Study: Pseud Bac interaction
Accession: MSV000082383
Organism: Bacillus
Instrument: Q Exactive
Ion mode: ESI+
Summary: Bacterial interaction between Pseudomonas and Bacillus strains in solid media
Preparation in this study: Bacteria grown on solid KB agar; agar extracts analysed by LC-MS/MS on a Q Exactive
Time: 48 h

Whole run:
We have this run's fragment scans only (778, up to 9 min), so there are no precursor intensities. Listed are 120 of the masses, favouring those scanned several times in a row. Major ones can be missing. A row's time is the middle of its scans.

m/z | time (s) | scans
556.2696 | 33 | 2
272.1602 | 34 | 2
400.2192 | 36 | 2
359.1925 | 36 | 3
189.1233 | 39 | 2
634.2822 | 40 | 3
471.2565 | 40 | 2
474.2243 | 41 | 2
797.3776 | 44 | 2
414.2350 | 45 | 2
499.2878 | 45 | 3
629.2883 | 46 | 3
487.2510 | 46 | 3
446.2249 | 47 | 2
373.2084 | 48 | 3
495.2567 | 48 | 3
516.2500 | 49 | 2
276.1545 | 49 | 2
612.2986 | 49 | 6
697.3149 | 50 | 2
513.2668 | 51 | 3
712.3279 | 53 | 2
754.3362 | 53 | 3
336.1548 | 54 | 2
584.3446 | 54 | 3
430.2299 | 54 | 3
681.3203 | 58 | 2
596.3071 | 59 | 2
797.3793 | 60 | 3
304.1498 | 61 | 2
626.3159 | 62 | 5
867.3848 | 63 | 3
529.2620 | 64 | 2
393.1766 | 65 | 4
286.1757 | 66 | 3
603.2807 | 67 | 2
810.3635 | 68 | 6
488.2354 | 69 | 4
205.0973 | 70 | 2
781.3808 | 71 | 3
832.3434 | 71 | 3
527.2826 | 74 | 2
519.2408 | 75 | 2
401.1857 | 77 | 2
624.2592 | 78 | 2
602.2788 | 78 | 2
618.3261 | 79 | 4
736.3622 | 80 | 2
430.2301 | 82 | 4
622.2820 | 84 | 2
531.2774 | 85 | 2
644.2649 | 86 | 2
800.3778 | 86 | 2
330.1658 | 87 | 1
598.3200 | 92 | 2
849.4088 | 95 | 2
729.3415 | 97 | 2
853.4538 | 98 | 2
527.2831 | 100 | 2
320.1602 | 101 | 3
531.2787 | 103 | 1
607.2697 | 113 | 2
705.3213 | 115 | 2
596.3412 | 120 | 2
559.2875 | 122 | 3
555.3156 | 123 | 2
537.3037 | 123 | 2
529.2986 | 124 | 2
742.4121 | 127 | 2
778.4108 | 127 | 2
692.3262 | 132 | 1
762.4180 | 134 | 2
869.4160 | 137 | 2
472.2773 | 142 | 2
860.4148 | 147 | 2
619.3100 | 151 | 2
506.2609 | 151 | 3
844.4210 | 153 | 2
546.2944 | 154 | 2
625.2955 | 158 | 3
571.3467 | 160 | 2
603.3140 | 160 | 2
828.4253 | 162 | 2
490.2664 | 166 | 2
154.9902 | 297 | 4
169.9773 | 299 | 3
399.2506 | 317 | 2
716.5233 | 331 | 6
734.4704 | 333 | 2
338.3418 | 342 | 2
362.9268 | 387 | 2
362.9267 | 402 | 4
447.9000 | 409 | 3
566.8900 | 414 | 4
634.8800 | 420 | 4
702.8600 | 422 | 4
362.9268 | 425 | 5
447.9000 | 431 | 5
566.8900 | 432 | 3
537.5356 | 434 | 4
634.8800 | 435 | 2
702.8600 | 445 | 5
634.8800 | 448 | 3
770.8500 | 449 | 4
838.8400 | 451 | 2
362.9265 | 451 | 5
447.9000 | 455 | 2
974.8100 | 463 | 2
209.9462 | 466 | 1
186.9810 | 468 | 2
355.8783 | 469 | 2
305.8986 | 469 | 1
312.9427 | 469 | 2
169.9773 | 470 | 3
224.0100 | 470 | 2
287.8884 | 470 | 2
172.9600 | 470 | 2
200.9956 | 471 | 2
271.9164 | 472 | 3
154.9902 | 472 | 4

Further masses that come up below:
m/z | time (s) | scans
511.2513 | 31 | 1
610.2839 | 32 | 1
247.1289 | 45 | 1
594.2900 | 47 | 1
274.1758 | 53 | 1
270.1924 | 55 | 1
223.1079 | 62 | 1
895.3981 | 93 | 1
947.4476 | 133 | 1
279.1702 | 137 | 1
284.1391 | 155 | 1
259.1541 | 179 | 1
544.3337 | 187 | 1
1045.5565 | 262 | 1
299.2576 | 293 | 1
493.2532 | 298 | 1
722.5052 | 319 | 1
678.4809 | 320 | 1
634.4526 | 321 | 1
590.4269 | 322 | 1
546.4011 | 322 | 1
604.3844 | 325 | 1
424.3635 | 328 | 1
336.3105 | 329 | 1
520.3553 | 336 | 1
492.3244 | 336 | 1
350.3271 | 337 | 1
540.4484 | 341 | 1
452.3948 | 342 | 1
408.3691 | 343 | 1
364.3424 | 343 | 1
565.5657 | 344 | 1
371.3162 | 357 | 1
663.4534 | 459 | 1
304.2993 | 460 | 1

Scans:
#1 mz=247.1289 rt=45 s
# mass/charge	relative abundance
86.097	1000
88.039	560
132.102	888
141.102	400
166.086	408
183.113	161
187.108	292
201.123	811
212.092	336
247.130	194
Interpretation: Putatively aspartylleucine (C10H18N2O5, [M+H]+): CC(C)CC(NC(=O)C(N)CC(=O)O)C(=O)O Stereochemistry is not determined.
Fragment ions: 247.130 C10H19N2O5+ (precursor) | 212.092 C10H14NO4+ loss of H2O + NH3 | 201.123 C9H17N2O3+ loss of CH2O2 | 187.108 C8H15N2O3+ loss of C2H4O2 | 183.113 C9H15N2O2+ loss of CH2O2 + H2O | 166.086 C9H12NO2+ | 141.102 C7H13N2O+ | 132.102 C6H14NO2+ | 88.039 C3H6NO2+ | 86.097 C5H12N+

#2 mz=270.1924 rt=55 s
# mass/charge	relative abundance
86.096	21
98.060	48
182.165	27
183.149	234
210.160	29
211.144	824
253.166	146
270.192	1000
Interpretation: [M+H]+ of C12H23N5O2; a weak lead is cyclo(L-Leu-Arg), CC(C)CC1NC(=O)C(CCCNC(=N)N)NC1=O or something close to it. (p = 0.51).
Fragment ions: 270.192 C12H24N5O2+ (precursor) | 253.166 C12H21N4O2+ loss of NH3 | 211.144 C11H19N2O2+ loss of CH5N3 | 183.149 C10H19N2O+ loss of C2H5N3O | 98.060 C5H8NO+
Candidates for C12H23N5O2 [M+H]+, with the chance of each: cyclo(L-Leu-Arg), CC(C)CC1NC(=O)C(CCCNC(=N)N)NC1=O 0.36 | CCC(C)C1NC(=O)C(CCCNC(=N)N)NC1=O (in silico) 0.08 | none of these 0.56

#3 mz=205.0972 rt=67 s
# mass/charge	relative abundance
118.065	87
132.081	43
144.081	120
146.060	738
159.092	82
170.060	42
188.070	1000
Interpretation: Level 2: Tryptophan | C11H12N2O2 | [M+H]+ | NC(Cc1c[nH]c2ccccc12)C(=O)O Ambiguous: O=C(O)CNCc1c[nH]c2ccccc12 fits too.
Fragment ions: 188.070 C11H10NO2+ loss of NH3 | 170.060 C11H8NO+ loss of H2O + NH3 | 159.092 C10H11N2+ loss of CH2O2 | 146.060 C9H8NO+ loss of C2H5NO | 144.081 C10H10N+ loss of CH3NO2 | 132.081 C9H10N+ loss of C2H3NO2 | 118.065 C8H8N+ loss of C3H5NO2

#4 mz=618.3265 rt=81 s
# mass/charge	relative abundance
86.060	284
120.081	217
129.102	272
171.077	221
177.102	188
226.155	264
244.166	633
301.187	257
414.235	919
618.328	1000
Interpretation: Likely NCCCCC(NC(=O)C1CCCN1C(=O)CNC(=O)C1CC(O)CN1C(=O)C(Cc1ccccc1)NC(=O)CN)C(=O)O or a close isomer (C29H43N7O8, [M+H]+). (p = 0.75).
Fragment ions: 618.328 C29H44N7O8+ (precursor) | 414.235 C18H32N5O6+ | 301.187 C13H25N4O4+ | 244.166 C11H22N3O3+ | 226.155 C11H20N3O2+ | 177.102 C10H13N2O+ | 171.077 C7H11N2O3+ | 129.102 C6H13N2O+ | 120.081 C8H10N+ | 86.060 C4H8NO+

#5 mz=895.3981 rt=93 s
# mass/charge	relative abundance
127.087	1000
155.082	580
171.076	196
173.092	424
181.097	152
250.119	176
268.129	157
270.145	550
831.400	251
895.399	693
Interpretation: [M+H]+ of C38H58N10O13S; a weak lead is CSCCC(NC(=O)C1CCCN1C(=O)CNC(=O)C1CC(O)CN1C(=O)C1CCCN1C(=O)CNC(=O)C1CC(O)CN1C(=O)C1CCCN1C(=O)CN)C(=O)NCC(=O)O or something close to it. (p = 0.52).
Fragment ions: 895.399 C38H59N10O13S+ (precursor) | 173.092 C7H13N2O3+ | 171.076 C7H11N2O3+

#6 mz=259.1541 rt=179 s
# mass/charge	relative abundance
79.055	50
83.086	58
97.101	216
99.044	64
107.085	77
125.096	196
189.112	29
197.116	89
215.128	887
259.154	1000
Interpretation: [M+H]+ of C13H22O5; best candidate, uncertain: 1,4,7-trioxacyclohexadecane-8,16-dione, O=C1CCCCCCCC(=O)OCCOCCO1. (p = 0.55).
Fragment ions: 259.154 C13H23O5+ (precursor) | 215.128 C11H19O4+ loss of C2H4O | 125.096 C8H13O+ | 107.085 C8H11+ | 99.044 C5H7O2+ | 97.101 C7H13+ | 83.086 C6H11+ | 79.055 C6H7+
Candidates, with the chance of each: 1,4,7-trioxacyclohexadecane-8,16-dione, O=C1CCCCCCCC(=O)OCCOCCO1 as [M+H]+ 0.55 | 9-[2-(2-hydroxyethoxy)ethoxy]-9-oxononanoic acid, O=C(O)CCCCCCCC(=O)OCCOCCO as [M+H-H2O]+ 0.05 | bis(2-hydroxyethyl) nonanedioate, O=C(CCCCCCCC(=O)OCCO)OCCO as [M+H-H2O]+ 0.04 | none of these 0.36

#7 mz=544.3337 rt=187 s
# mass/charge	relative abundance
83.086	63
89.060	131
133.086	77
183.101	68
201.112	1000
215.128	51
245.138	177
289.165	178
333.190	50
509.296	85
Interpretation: [M+NH4]+ of C24H46O12; best candidate, uncertain: O=C(CCCCCCC(=O)OCCOCCOCCOCCO)OCCOCCOCCOCCO. (p = 0.62).
Fragment ions: 509.296 C24H45O11+ loss of H2O + NH3 | 289.165 C14H25O6+ | 245.138 C12H21O5+ | 215.128 C11H19O4+ | 201.112 C10H17O4+ | 183.101 C10H15O3+ | 133.086 C6H13O3+ | 89.060 C4H9O2+ | 83.086 C6H11+
Candidates for C24H46O12 [M+NH4]+, with the chance of each: O=C(CCCCCCC(=O)OCCOCCOCCOCCO)OCCOCCOCCOCCO 0.62 | none of these 0.38

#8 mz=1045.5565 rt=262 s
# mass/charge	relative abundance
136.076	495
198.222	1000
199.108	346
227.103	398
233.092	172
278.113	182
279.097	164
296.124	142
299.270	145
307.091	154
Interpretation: [M+H]+ of C49H76N10O15; a weak lead is Bacillomycin D1, CC(C)CCCCCCCCCC1CC(=O)NC(CC(N)=O)C(=O)NC(Cc2ccc(O)cc2)C(=O)NC(CC(N)=O)C(=O)N2CCCC2C(=O)NC(CCC(=O)O)C(=O)NC(CO)C(=O)NC(C(C)O)C(=O)N1 or something close to it. (p = 0.50). Likely class: Carboxylic acids and derivatives.
Fragment ions: 299.270 C17H35N2O2+ | 296.124 C13H18N3O5+ | 279.097 C13H15N2O5+ | 278.113 C13H16N3O4+ | 233.092 C12H13N2O3+ | 227.103 C10H15N2O4+ | 199.108 C9H15N2O3+ | 198.222 C13H28N+ | 136.076 C8H10NO+

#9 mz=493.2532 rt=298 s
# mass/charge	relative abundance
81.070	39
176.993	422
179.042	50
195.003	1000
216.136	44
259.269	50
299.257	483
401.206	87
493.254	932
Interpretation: [M+Na]+ of LPG 15:0, C21H43O9P. (p = 0.93).
Fragment ions: 493.254 C21H43NaO9P+ (precursor) | 401.206 C18H35NaO6P+ loss of C3H8O3 | 299.257 C18H35O3+ | 195.003 C3H9NaO6P+ | 176.993 C3H7NaO5P+

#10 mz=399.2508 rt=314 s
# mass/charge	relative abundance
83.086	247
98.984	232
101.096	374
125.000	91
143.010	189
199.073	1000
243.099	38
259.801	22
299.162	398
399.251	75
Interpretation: [M+H]+, C18H39O7P, C(CCC)OCCOP(=O)(OCCOCCCC)OCCOCCCC, Tri(butoxyethyl)phosphate [level 2].
Fragment ions: 399.251 C18H40O7P+ (precursor) | 299.162 C12H28O6P+ (*OP(=O)(OCCOCCCC)OCCOCCCC) | 243.099 C8H20O6P+ | 199.073 C6H16O5P+ | 143.010 C2H8O5P+ | 125.000 C2H6O4P+ | 101.096 C6H13O+ (*CCOCCCC) | 98.984 H4O4P+ | 83.086 C6H11+

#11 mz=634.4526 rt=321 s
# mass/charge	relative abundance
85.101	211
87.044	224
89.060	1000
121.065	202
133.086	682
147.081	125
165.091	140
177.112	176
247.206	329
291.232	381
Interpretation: Formula C33H60O10, ion [M+NH4]+. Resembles Nonoxynol-9 (CCCCCCCCCc1ccc(OCCOCCOCCOCCOCCOCCOCCOCCOCCO)cc1) but not peak for peak; possibly an isomer.
Fragment ions: 291.232 C19H31O2+ | 247.206 C17H27O+ | 177.112 C8H17O4+ | 165.091 C10H13O2+ | 147.081 C10H11O+ | 133.086 C6H13O3+ | 121.065 C8H9O+ | 89.060 C4H9O2+ | 87.044 C4H7O2+ | 85.101 C6H13+

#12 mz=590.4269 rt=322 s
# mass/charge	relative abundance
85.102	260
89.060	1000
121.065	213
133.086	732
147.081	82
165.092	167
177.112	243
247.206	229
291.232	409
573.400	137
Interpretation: [M+NH4]+ of C31H56O9; a weak lead is CCCCCCCCCc1ccc(OCCOCCOCCOCCOCCOCCOCCOCCO)cc1 or something close to it. (p = 0.52). Likely class: Phenol ethers.
Fragment ions: 573.400 C31H57O9+ loss of NH3 | 291.232 C19H31O2+ | 247.206 C17H27O+ | 165.092 C10H13O2+ | 147.081 C10H11O+ | 121.065 C8H9O+ | 85.102 C6H13+
Candidates for C31H56O9 [M+NH4]+, with the chance of each: CCCCCCCCCc1ccc(OCCOCCOCCOCCOCCOCCOCCOCCO)cc1 0.30 | CCCCCCC(C)(C)c1ccc(OCCOCCOCCOCCOCCOCCOCCOCCO)cc1 0.20 | none of these 0.50

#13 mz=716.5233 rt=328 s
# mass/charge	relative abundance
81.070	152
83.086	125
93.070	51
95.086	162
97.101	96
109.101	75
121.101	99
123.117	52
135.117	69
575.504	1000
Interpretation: [M+H]+ of PE 34:2, C39H74NO8P (rule-based lipid annotation).
Fragment ions: 575.504 C37H67O4+ | 135.117 C10H15+ | 123.117 C9H15+ | 121.101 C9H13+ | 109.101 C8H13+ | 97.101 C7H13+ | 95.086 C7H11+ | 93.070 C7H9+ | 83.086 C6H11+ | 81.070 C6H9+

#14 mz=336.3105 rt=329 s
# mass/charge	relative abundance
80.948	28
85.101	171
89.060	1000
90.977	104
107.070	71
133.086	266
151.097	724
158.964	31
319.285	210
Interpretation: Likely Triethylene Glycol Monododecyl Ether, CCCCCCCCCCCCOCCOCCOCCO or a close isomer (C18H38O4, [M+NH4]+). (p = 0.72).
Fragment ions: 319.285 C18H39O4+ loss of NH3 | 151.097 C6H15O4+ | 107.070 C4H11O3+ | 85.101 C6H13+

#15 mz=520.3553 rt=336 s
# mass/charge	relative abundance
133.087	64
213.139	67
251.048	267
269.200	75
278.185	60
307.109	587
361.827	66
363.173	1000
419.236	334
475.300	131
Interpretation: [M+NH4]+ of C30H47O4P; best candidate, uncertain: bis(2,4-ditert-butylphenyl) ethyl phosphate, CCOP(=O)(Oc1ccc(C(C)(C)C)cc1C(C)(C)C)Oc1ccc(C(C)(C)C)cc1C(C)(C)C. (p = 0.63).
Fragment ions: 419.236 C24H36O4P+ | 363.173 C20H28O4P+ | 307.109 C16H20O4P+ | 251.048 C12H12O4P+
Candidates for C30H47O4P [M+NH4]+, with the chance of each: bis(2,4-ditert-butylphenyl) ethyl phosphate, CCOP(=O)(Oc1ccc(C(C)(C)C)cc1C(C)(C)C)Oc1ccc(C(C)(C)C)cc1C(C)(C)C 0.63 | none of these 0.37

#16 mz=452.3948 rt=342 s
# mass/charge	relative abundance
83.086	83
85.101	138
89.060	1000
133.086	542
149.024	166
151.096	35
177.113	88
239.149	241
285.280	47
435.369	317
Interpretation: [M+NH4]+ of C24H50O6; a weak lead is CCCCCCCCCCCCCCOCCOCCOCCOCCOCCO or something close to it. (p = 0.54).
Fragment ions: 435.369 C24H51O6+ loss of NH3 | 239.149 C10H23O6+ | 85.101 C6H13+ | 83.086 C6H11+

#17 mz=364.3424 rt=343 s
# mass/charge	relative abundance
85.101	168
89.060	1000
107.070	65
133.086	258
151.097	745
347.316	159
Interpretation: [M+NH4]+ of C20H42O4; a weak lead is 2-[2-(2-tetradecoxyethoxy)ethoxy]ethanol, CCCCCCCCCCCCCCOCCOCCOCCO or something close to it. (p = 0.61).
Fragment ions: 347.316 C20H43O4+ loss of NH3 | 151.097 C6H15O4+ | 107.070 C4H11O3+ | 85.101 C6H13+

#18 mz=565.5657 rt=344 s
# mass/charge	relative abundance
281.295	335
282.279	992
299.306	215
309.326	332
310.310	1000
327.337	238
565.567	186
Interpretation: Likely N-[2-(hexadecanoylamino)ethyl]octadecanamide, CCCCCCCCCCCCCCCCCC(=O)NCCNC(=O)CCCCCCCCCCCCCCC or a close isomer (C36H72N2O2, [M+H]+). (p = 0.73).
Fragment ions: 565.567 C36H73N2O2+ (precursor) | 327.337 C20H43N2O+ | 310.310 C20H40NO+ | 309.326 C20H41N2+ | 299.306 C18H39N2O+ | 282.279 C18H36NO+ | 281.295 C18H37N2+

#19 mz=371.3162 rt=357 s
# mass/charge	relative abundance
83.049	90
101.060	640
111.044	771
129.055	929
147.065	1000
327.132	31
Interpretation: Formula C22H42O4, ion [M+H]+. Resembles Di(2-ethylhexyl) adipate (CCCCC(CC)COC(=O)CCCCC(=O)OCC(CC)CCCC) but not peak for peak; possibly an isomer.
Fragment ions: 147.065 C6H11O4+ | 129.055 C6H9O3+ | 111.044 C6H7O2+ | 101.060 C5H9O2+ | 83.049 C5H7O+

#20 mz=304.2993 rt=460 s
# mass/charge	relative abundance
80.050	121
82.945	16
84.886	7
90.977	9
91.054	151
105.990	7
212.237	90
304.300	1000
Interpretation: [M]+ of C21H38N; a weak lead is Benzododecinium, CCCCCCCCCCCC[N+](C)(C)Cc1ccccc1 or something close to it. (p = 0.68).
Fragment ions: 304.300 C21H38N+ (precursor) | 212.237 C14H30N+ loss of C7H8 | 91.054 C7H7+ | 80.050 C5H6N+

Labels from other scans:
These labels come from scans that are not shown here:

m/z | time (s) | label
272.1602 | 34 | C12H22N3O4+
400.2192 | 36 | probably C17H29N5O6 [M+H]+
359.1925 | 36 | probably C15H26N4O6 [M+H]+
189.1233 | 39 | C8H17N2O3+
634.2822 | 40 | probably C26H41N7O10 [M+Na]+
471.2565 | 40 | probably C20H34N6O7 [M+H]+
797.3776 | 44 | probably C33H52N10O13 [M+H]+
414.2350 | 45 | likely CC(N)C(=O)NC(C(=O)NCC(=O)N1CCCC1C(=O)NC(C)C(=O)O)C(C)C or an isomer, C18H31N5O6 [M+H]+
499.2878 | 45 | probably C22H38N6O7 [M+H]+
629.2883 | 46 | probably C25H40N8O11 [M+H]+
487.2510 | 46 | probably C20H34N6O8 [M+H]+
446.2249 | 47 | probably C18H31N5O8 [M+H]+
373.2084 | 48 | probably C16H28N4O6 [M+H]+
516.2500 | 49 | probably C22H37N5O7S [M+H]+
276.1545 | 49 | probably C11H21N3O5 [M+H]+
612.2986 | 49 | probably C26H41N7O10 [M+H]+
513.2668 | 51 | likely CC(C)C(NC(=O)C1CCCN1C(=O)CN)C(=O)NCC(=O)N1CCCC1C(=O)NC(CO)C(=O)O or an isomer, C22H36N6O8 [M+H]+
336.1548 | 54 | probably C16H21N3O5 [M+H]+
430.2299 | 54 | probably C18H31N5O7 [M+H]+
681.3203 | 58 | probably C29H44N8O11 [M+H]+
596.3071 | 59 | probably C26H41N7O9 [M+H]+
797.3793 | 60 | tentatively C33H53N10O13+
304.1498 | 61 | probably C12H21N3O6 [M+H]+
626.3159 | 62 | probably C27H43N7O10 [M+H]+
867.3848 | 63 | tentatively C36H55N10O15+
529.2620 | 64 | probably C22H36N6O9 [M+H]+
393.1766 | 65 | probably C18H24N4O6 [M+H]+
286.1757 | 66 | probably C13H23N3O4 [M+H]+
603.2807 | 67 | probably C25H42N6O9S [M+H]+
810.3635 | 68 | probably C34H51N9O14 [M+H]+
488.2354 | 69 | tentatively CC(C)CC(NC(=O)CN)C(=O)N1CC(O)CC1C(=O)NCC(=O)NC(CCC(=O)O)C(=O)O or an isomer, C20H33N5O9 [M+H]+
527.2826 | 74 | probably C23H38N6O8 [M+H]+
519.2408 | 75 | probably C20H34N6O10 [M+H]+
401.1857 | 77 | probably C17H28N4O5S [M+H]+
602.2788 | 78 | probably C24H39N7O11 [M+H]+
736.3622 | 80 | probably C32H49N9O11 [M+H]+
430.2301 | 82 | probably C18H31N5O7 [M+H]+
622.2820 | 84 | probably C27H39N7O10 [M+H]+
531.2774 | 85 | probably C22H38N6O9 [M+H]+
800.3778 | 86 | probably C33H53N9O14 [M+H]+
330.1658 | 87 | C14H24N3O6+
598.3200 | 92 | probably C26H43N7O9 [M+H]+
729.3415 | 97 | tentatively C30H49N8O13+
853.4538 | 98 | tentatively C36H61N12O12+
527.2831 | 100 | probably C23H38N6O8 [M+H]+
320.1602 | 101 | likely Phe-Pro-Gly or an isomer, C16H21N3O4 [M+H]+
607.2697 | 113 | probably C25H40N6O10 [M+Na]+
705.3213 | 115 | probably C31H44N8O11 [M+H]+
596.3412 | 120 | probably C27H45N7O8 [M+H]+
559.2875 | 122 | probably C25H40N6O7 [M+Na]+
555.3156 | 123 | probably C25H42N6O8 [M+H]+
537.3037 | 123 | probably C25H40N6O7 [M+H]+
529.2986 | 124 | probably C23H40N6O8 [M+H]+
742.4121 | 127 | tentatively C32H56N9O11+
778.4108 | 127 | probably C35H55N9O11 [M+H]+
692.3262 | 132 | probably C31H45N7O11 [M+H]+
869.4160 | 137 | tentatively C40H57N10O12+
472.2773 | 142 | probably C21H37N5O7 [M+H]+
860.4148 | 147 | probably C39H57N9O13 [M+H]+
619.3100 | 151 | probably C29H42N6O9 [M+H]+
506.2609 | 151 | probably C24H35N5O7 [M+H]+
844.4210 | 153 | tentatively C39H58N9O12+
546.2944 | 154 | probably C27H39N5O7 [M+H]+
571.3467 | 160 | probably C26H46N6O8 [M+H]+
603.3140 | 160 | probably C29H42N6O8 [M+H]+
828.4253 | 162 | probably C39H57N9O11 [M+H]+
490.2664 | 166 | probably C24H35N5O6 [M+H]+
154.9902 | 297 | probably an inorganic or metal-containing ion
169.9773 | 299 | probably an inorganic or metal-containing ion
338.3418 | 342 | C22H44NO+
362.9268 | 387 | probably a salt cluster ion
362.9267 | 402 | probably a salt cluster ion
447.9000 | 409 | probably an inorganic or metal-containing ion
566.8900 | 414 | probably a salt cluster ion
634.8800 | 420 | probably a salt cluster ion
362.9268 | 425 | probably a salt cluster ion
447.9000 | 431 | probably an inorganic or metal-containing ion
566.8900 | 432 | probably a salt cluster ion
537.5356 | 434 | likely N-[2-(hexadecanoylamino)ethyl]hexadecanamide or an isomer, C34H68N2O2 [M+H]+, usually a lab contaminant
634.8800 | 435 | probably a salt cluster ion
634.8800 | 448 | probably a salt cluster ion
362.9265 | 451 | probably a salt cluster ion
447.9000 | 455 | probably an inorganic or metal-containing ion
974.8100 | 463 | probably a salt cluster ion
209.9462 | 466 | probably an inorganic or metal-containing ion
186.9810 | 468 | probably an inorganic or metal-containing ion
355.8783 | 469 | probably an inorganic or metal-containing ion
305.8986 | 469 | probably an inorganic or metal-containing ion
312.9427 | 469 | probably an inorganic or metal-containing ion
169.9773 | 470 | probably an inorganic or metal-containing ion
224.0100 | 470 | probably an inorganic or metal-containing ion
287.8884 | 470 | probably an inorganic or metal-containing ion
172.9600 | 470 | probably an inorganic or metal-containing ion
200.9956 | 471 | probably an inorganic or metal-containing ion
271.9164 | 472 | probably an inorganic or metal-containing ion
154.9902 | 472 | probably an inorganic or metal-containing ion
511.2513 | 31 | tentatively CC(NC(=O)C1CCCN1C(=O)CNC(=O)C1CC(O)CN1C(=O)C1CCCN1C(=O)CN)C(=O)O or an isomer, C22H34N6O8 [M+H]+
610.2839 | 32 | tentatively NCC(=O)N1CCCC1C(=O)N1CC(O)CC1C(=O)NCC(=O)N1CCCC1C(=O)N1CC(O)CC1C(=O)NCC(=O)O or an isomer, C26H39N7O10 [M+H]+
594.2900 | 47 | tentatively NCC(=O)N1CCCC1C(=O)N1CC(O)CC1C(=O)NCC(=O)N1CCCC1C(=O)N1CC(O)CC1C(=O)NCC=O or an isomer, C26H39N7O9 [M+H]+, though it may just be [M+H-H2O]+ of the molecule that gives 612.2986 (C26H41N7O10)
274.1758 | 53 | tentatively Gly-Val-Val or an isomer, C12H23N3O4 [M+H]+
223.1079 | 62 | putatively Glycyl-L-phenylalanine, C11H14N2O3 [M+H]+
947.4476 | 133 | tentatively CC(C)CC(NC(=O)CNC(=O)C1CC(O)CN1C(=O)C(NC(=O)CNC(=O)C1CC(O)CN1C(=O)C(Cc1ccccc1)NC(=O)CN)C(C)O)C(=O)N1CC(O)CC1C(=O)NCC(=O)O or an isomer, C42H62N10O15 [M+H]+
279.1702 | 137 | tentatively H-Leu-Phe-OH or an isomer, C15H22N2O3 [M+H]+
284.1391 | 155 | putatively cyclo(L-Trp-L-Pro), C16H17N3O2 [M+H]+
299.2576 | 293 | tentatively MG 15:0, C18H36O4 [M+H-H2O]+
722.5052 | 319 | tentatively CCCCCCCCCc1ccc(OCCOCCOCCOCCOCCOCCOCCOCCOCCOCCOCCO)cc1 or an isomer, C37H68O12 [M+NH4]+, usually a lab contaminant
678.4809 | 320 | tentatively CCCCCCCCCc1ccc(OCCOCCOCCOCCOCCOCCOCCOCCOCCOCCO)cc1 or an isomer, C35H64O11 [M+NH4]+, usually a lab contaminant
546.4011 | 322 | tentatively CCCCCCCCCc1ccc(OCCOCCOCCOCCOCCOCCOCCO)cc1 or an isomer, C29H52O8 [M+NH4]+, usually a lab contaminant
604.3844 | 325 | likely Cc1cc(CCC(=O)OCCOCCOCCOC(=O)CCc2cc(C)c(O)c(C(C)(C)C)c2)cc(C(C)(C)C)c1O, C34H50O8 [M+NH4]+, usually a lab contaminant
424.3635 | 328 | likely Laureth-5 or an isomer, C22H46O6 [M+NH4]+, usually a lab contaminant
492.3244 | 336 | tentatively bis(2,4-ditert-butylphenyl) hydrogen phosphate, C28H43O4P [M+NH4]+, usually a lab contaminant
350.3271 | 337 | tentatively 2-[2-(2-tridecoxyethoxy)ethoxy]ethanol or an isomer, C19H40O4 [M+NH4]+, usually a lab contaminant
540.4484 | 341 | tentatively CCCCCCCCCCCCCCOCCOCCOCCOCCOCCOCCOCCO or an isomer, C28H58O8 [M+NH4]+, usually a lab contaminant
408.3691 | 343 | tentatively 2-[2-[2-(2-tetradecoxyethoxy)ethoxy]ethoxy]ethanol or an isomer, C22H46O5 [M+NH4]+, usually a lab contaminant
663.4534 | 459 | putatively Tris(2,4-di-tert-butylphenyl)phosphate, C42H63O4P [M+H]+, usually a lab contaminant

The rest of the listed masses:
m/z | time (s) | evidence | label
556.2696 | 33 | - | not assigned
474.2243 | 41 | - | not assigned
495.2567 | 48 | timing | probably [M+H-H2O]+ of the molecule that gives 513.2668 (C22H36N6O8)
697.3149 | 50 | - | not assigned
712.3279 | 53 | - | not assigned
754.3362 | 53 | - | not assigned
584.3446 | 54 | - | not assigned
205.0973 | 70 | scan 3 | putatively Tryptophan or an isomer, C11H12N2O2 [M+H]+
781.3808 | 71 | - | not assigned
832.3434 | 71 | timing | probably [M+Na]+ of the molecule that gives 810.3635 (C34H51N9O14)
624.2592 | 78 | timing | probably [M+Na]+ of the molecule that gives 602.2788 (C24H39N7O11)
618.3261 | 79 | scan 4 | likely NCCCCC(NC(=O)C1CCCN1C(=O)CNC(=O)C1CC(O)CN1C(=O)C(Cc1ccccc1)NC(=O)CN)C(=O)O or an isomer, C29H43N7O8 [M+H]+
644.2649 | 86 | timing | probably [M+Na]+ of the molecule that gives 622.2820 (C27H39N7O10)
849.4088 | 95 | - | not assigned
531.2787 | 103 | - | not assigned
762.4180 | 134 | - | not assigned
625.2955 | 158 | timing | probably [M+Na]+ of the molecule that gives 603.3140 (C29H42N6O8)
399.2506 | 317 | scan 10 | putatively Tri(butoxyethyl)phosphate, C18H39O7P [M+H]+, usually a lab contaminant
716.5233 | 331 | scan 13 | PE 34:2, C39H74NO8P [M+H]+
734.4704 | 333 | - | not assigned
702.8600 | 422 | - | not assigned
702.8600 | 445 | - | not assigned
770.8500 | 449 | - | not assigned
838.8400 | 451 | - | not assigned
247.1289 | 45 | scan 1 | putatively aspartylleucine or an isomer, C10H18N2O5 [M+H]+
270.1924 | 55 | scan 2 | tentatively cyclo(L-Leu-Arg) or an isomer, C12H23N5O2 [M+H]+
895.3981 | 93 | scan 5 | tentatively CSCCC(NC(=O)C1CCCN1C(=O)CNC(=O)C1CC(O)CN1C(=O)C1CCCN1C(=O)CNC(=O)C1CC(O)CN1C(=O)C1CCCN1C(=O)CN)C(=O)NCC(=O)O or an isomer, C38H58N10O13S [M+H]+
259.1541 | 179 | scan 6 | tentatively 1,4,7-trioxacyclohexadecane-8,16-dione, C13H22O5 [M+H]+, usually a lab contaminant
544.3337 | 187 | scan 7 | tentatively O=C(CCCCCCC(=O)OCCOCCOCCOCCO)OCCOCCOCCOCCO, C24H46O12 [M+NH4]+, usually a lab contaminant
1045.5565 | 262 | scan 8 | tentatively Bacillomycin D1 or an isomer, C49H76N10O15 [M+H]+
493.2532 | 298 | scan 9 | LPG 15:0, C21H43O9P [M+Na]+
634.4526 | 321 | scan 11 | tentatively Nonoxynol-9 or an isomer, C33H60O10 [M+NH4]+, usually a lab contaminant
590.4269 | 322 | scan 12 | tentatively CCCCCCCCCc1ccc(OCCOCCOCCOCCOCCOCCOCCOCCO)cc1 or an isomer, C31H56O9 [M+NH4]+, usually a lab contaminant
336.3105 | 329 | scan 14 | likely Triethylene Glycol Monododecyl Ether or an isomer, C18H38O4 [M+NH4]+, usually a lab contaminant
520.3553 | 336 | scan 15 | tentatively bis(2,4-ditert-butylphenyl) ethyl phosphate, C30H47O4P [M+NH4]+, usually a lab contaminant
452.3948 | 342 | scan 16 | tentatively CCCCCCCCCCCCCCOCCOCCOCCOCCOCCO or an isomer, C24H50O6 [M+NH4]+, usually a lab contaminant
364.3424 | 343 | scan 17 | tentatively 2-[2-(2-tetradecoxyethoxy)ethoxy]ethanol or an isomer, C20H42O4 [M+NH4]+, usually a lab contaminant
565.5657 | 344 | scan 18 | likely N-[2-(hexadecanoylamino)ethyl]octadecanamide or an isomer, C36H72N2O2 [M+H]+, usually a lab contaminant
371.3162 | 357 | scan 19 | tentatively Di(2-ethylhexyl) adipate or an isomer, C22H42O4 [M+H]+, usually a lab contaminant
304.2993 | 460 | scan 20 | tentatively Benzododecinium or an isomer, C21H38N [M]+, usually a lab contaminant

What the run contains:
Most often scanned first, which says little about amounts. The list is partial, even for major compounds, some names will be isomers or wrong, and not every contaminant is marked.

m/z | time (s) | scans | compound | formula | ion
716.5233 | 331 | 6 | PE 34:2 | C39H74NO8P | [M+H]+
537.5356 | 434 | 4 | likely N-[2-(hexadecanoylamino)ethyl]hexadecanamide or an isomer, usually a lab contaminant | C34H68N2O2 | [M+H]+
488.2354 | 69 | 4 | tentatively CC(C)CC(NC(=O)CN)C(=O)N1CC(O)CC1C(=O)NCC(=O)NC(CCC(=O)O)C(=O)O or an isomer | C20H33N5O9 | [M+H]+
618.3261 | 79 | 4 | likely NCCCCC(NC(=O)C1CCCN1C(=O)CNC(=O)C1CC(O)CN1C(=O)C(Cc1ccccc1)NC(=O)CN)C(=O)O or an isomer | C29H43N7O8 | [M+H]+
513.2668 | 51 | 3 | likely CC(C)C(NC(=O)C1CCCN1C(=O)CN)C(=O)NCC(=O)N1CCCC1C(=O)NC(CO)C(=O)O or an isomer | C22H36N6O8 | [M+H]+
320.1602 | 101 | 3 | likely Phe-Pro-Gly or an isomer | C16H21N3O4 | [M+H]+
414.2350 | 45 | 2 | likely CC(N)C(=O)NC(C(=O)NCC(=O)N1CCCC1C(=O)NC(C)C(=O)O)C(C)C or an isomer | C18H31N5O6 | [M+H]+
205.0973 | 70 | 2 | putatively Tryptophan or an isomer | C11H12N2O2 | [M+H]+
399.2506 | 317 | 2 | putatively Tri(butoxyethyl)phosphate, usually a lab contaminant | C18H39O7P | [M+H]+
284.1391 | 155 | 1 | putatively cyclo(L-Trp-L-Pro) | C16H17N3O2 | [M+H]+
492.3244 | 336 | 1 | tentatively bis(2,4-ditert-butylphenyl) hydrogen phosphate, usually a lab contaminant | C28H43O4P | [M+NH4]+
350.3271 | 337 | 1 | tentatively 2-[2-(2-tridecoxyethoxy)ethoxy]ethanol or an isomer, usually a lab contaminant | C19H40O4 | [M+NH4]+
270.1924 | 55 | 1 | tentatively cyclo(L-Leu-Arg) or an isomer | C12H23N5O2 | [M+H]+
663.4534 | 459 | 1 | putatively Tris(2,4-di-tert-butylphenyl)phosphate, usually a lab contaminant | C42H63O4P | [M+H]+
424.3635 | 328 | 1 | likely Laureth-5 or an isomer, usually a lab contaminant | C22H46O6 | [M+NH4]+
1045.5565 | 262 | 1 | tentatively Bacillomycin D1 or an isomer | C49H76N10O15 | [M+H]+
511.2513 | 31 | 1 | tentatively CC(NC(=O)C1CCCN1C(=O)CNC(=O)C1CC(O)CN1C(=O)C1CCCN1C(=O)CN)C(=O)O or an isomer | C22H34N6O8 | [M+H]+
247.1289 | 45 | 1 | putatively aspartylleucine or an isomer | C10H18N2O5 | [M+H]+
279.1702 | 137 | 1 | tentatively H-Leu-Phe-OH or an isomer | C15H22N2O3 | [M+H]+
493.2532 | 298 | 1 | LPG 15:0 | C21H43O9P | [M+Na]+
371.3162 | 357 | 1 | tentatively Di(2-ethylhexyl) adipate or an isomer, usually a lab contaminant | C22H42O4 | [M+H]+
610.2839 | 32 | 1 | tentatively NCC(=O)N1CCCC1C(=O)N1CC(O)CC1C(=O)NCC(=O)N1CCCC1C(=O)N1CC(O)CC1C(=O)NCC(=O)O or an isomer | C26H39N7O10 | [M+H]+
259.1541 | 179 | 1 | tentatively 1,4,7-trioxacyclohexadecane-8,16-dione, usually a lab contaminant | C13H22O5 | [M+H]+
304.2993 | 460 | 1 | tentatively Benzododecinium or an isomer, usually a lab contaminant | C21H38N | [M]+
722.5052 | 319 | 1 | tentatively CCCCCCCCCc1ccc(OCCOCCOCCOCCOCCOCCOCCOCCOCCOCCOCCO)cc1 or an isomer, usually a lab contaminant | C37H68O12 | [M+NH4]+
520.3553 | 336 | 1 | tentatively bis(2,4-ditert-butylphenyl) ethyl phosphate, usually a lab contaminant | C30H47O4P | [M+NH4]+
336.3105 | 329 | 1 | likely Triethylene Glycol Monododecyl Ether or an isomer, usually a lab contaminant | C18H38O4 | [M+NH4]+
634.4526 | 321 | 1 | tentatively Nonoxynol-9 or an isomer, usually a lab contaminant | C33H60O10 | [M+NH4]+
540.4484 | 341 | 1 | tentatively CCCCCCCCCCCCCCOCCOCCOCCOCCOCCOCCOCCO or an isomer, usually a lab contaminant | C28H58O8 | [M+NH4]+
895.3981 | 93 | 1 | tentatively CSCCC(NC(=O)C1CCCN1C(=O)CNC(=O)C1CC(O)CN1C(=O)C1CCCN1C(=O)CNC(=O)C1CC(O)CN1C(=O)C1CCCN1C(=O)CN)C(=O)NCC(=O)O or an isomer | C38H58N10O13S | [M+H]+
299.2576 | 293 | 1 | tentatively MG 15:0 | C18H36O4 | [M+H-H2O]+
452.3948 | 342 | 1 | tentatively CCCCCCCCCCCCCCOCCOCCOCCOCCOCCO or an isomer, usually a lab contaminant | C24H50O6 | [M+NH4]+
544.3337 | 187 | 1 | tentatively O=C(CCCCCCC(=O)OCCOCCOCCOCCO)OCCOCCOCCOCCO, usually a lab contaminant | C24H46O12 | [M+NH4]+
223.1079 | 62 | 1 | putatively Glycyl-L-phenylalanine | C11H14N2O3 | [M+H]+
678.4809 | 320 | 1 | tentatively CCCCCCCCCc1ccc(OCCOCCOCCOCCOCCOCCOCCOCCOCCOCCO)cc1 or an isomer, usually a lab contaminant | C35H64O11 | [M+NH4]+
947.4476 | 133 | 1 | tentatively CC(C)CC(NC(=O)CNC(=O)C1CC(O)CN1C(=O)C(NC(=O)CNC(=O)C1CC(O)CN1C(=O)C(Cc1ccccc1)NC(=O)CN)C(C)O)C(=O)N1CC(O)CC1C(=O)NCC(=O)O or an isomer | C42H62N10O15 | [M+H]+
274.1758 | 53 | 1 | tentatively Gly-Val-Val or an isomer | C12H23N3O4 | [M+H]+
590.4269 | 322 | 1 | tentatively CCCCCCCCCc1ccc(OCCOCCOCCOCCOCCOCCOCCOCCO)cc1 or an isomer, usually a lab contaminant | C31H56O9 | [M+NH4]+
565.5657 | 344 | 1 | likely N-[2-(hexadecanoylamino)ethyl]octadecanamide or an isomer, usually a lab contaminant | C36H72N2O2 | [M+H]+
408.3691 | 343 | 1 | tentatively 2-[2-[2-(2-tetradecoxyethoxy)ethoxy]ethoxy]ethanol or an isomer, usually a lab contaminant | C22H46O5 | [M+NH4]+
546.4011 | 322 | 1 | tentatively CCCCCCCCCc1ccc(OCCOCCOCCOCCOCCOCCOCCO)cc1 or an isomer, usually a lab contaminant | C29H52O8 | [M+NH4]+
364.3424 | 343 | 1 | tentatively 2-[2-(2-tetradecoxyethoxy)ethoxy]ethanol or an isomer, usually a lab contaminant | C20H42O4 | [M+NH4]+
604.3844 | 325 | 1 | likely Cc1cc(CCC(=O)OCCOCCOCCOC(=O)CCc2cc(C)c(O)c(C(C)(C)C)c2)cc(C(C)(C)C)c1O, usually a lab contaminant | C34H50O8 | [M+NH4]+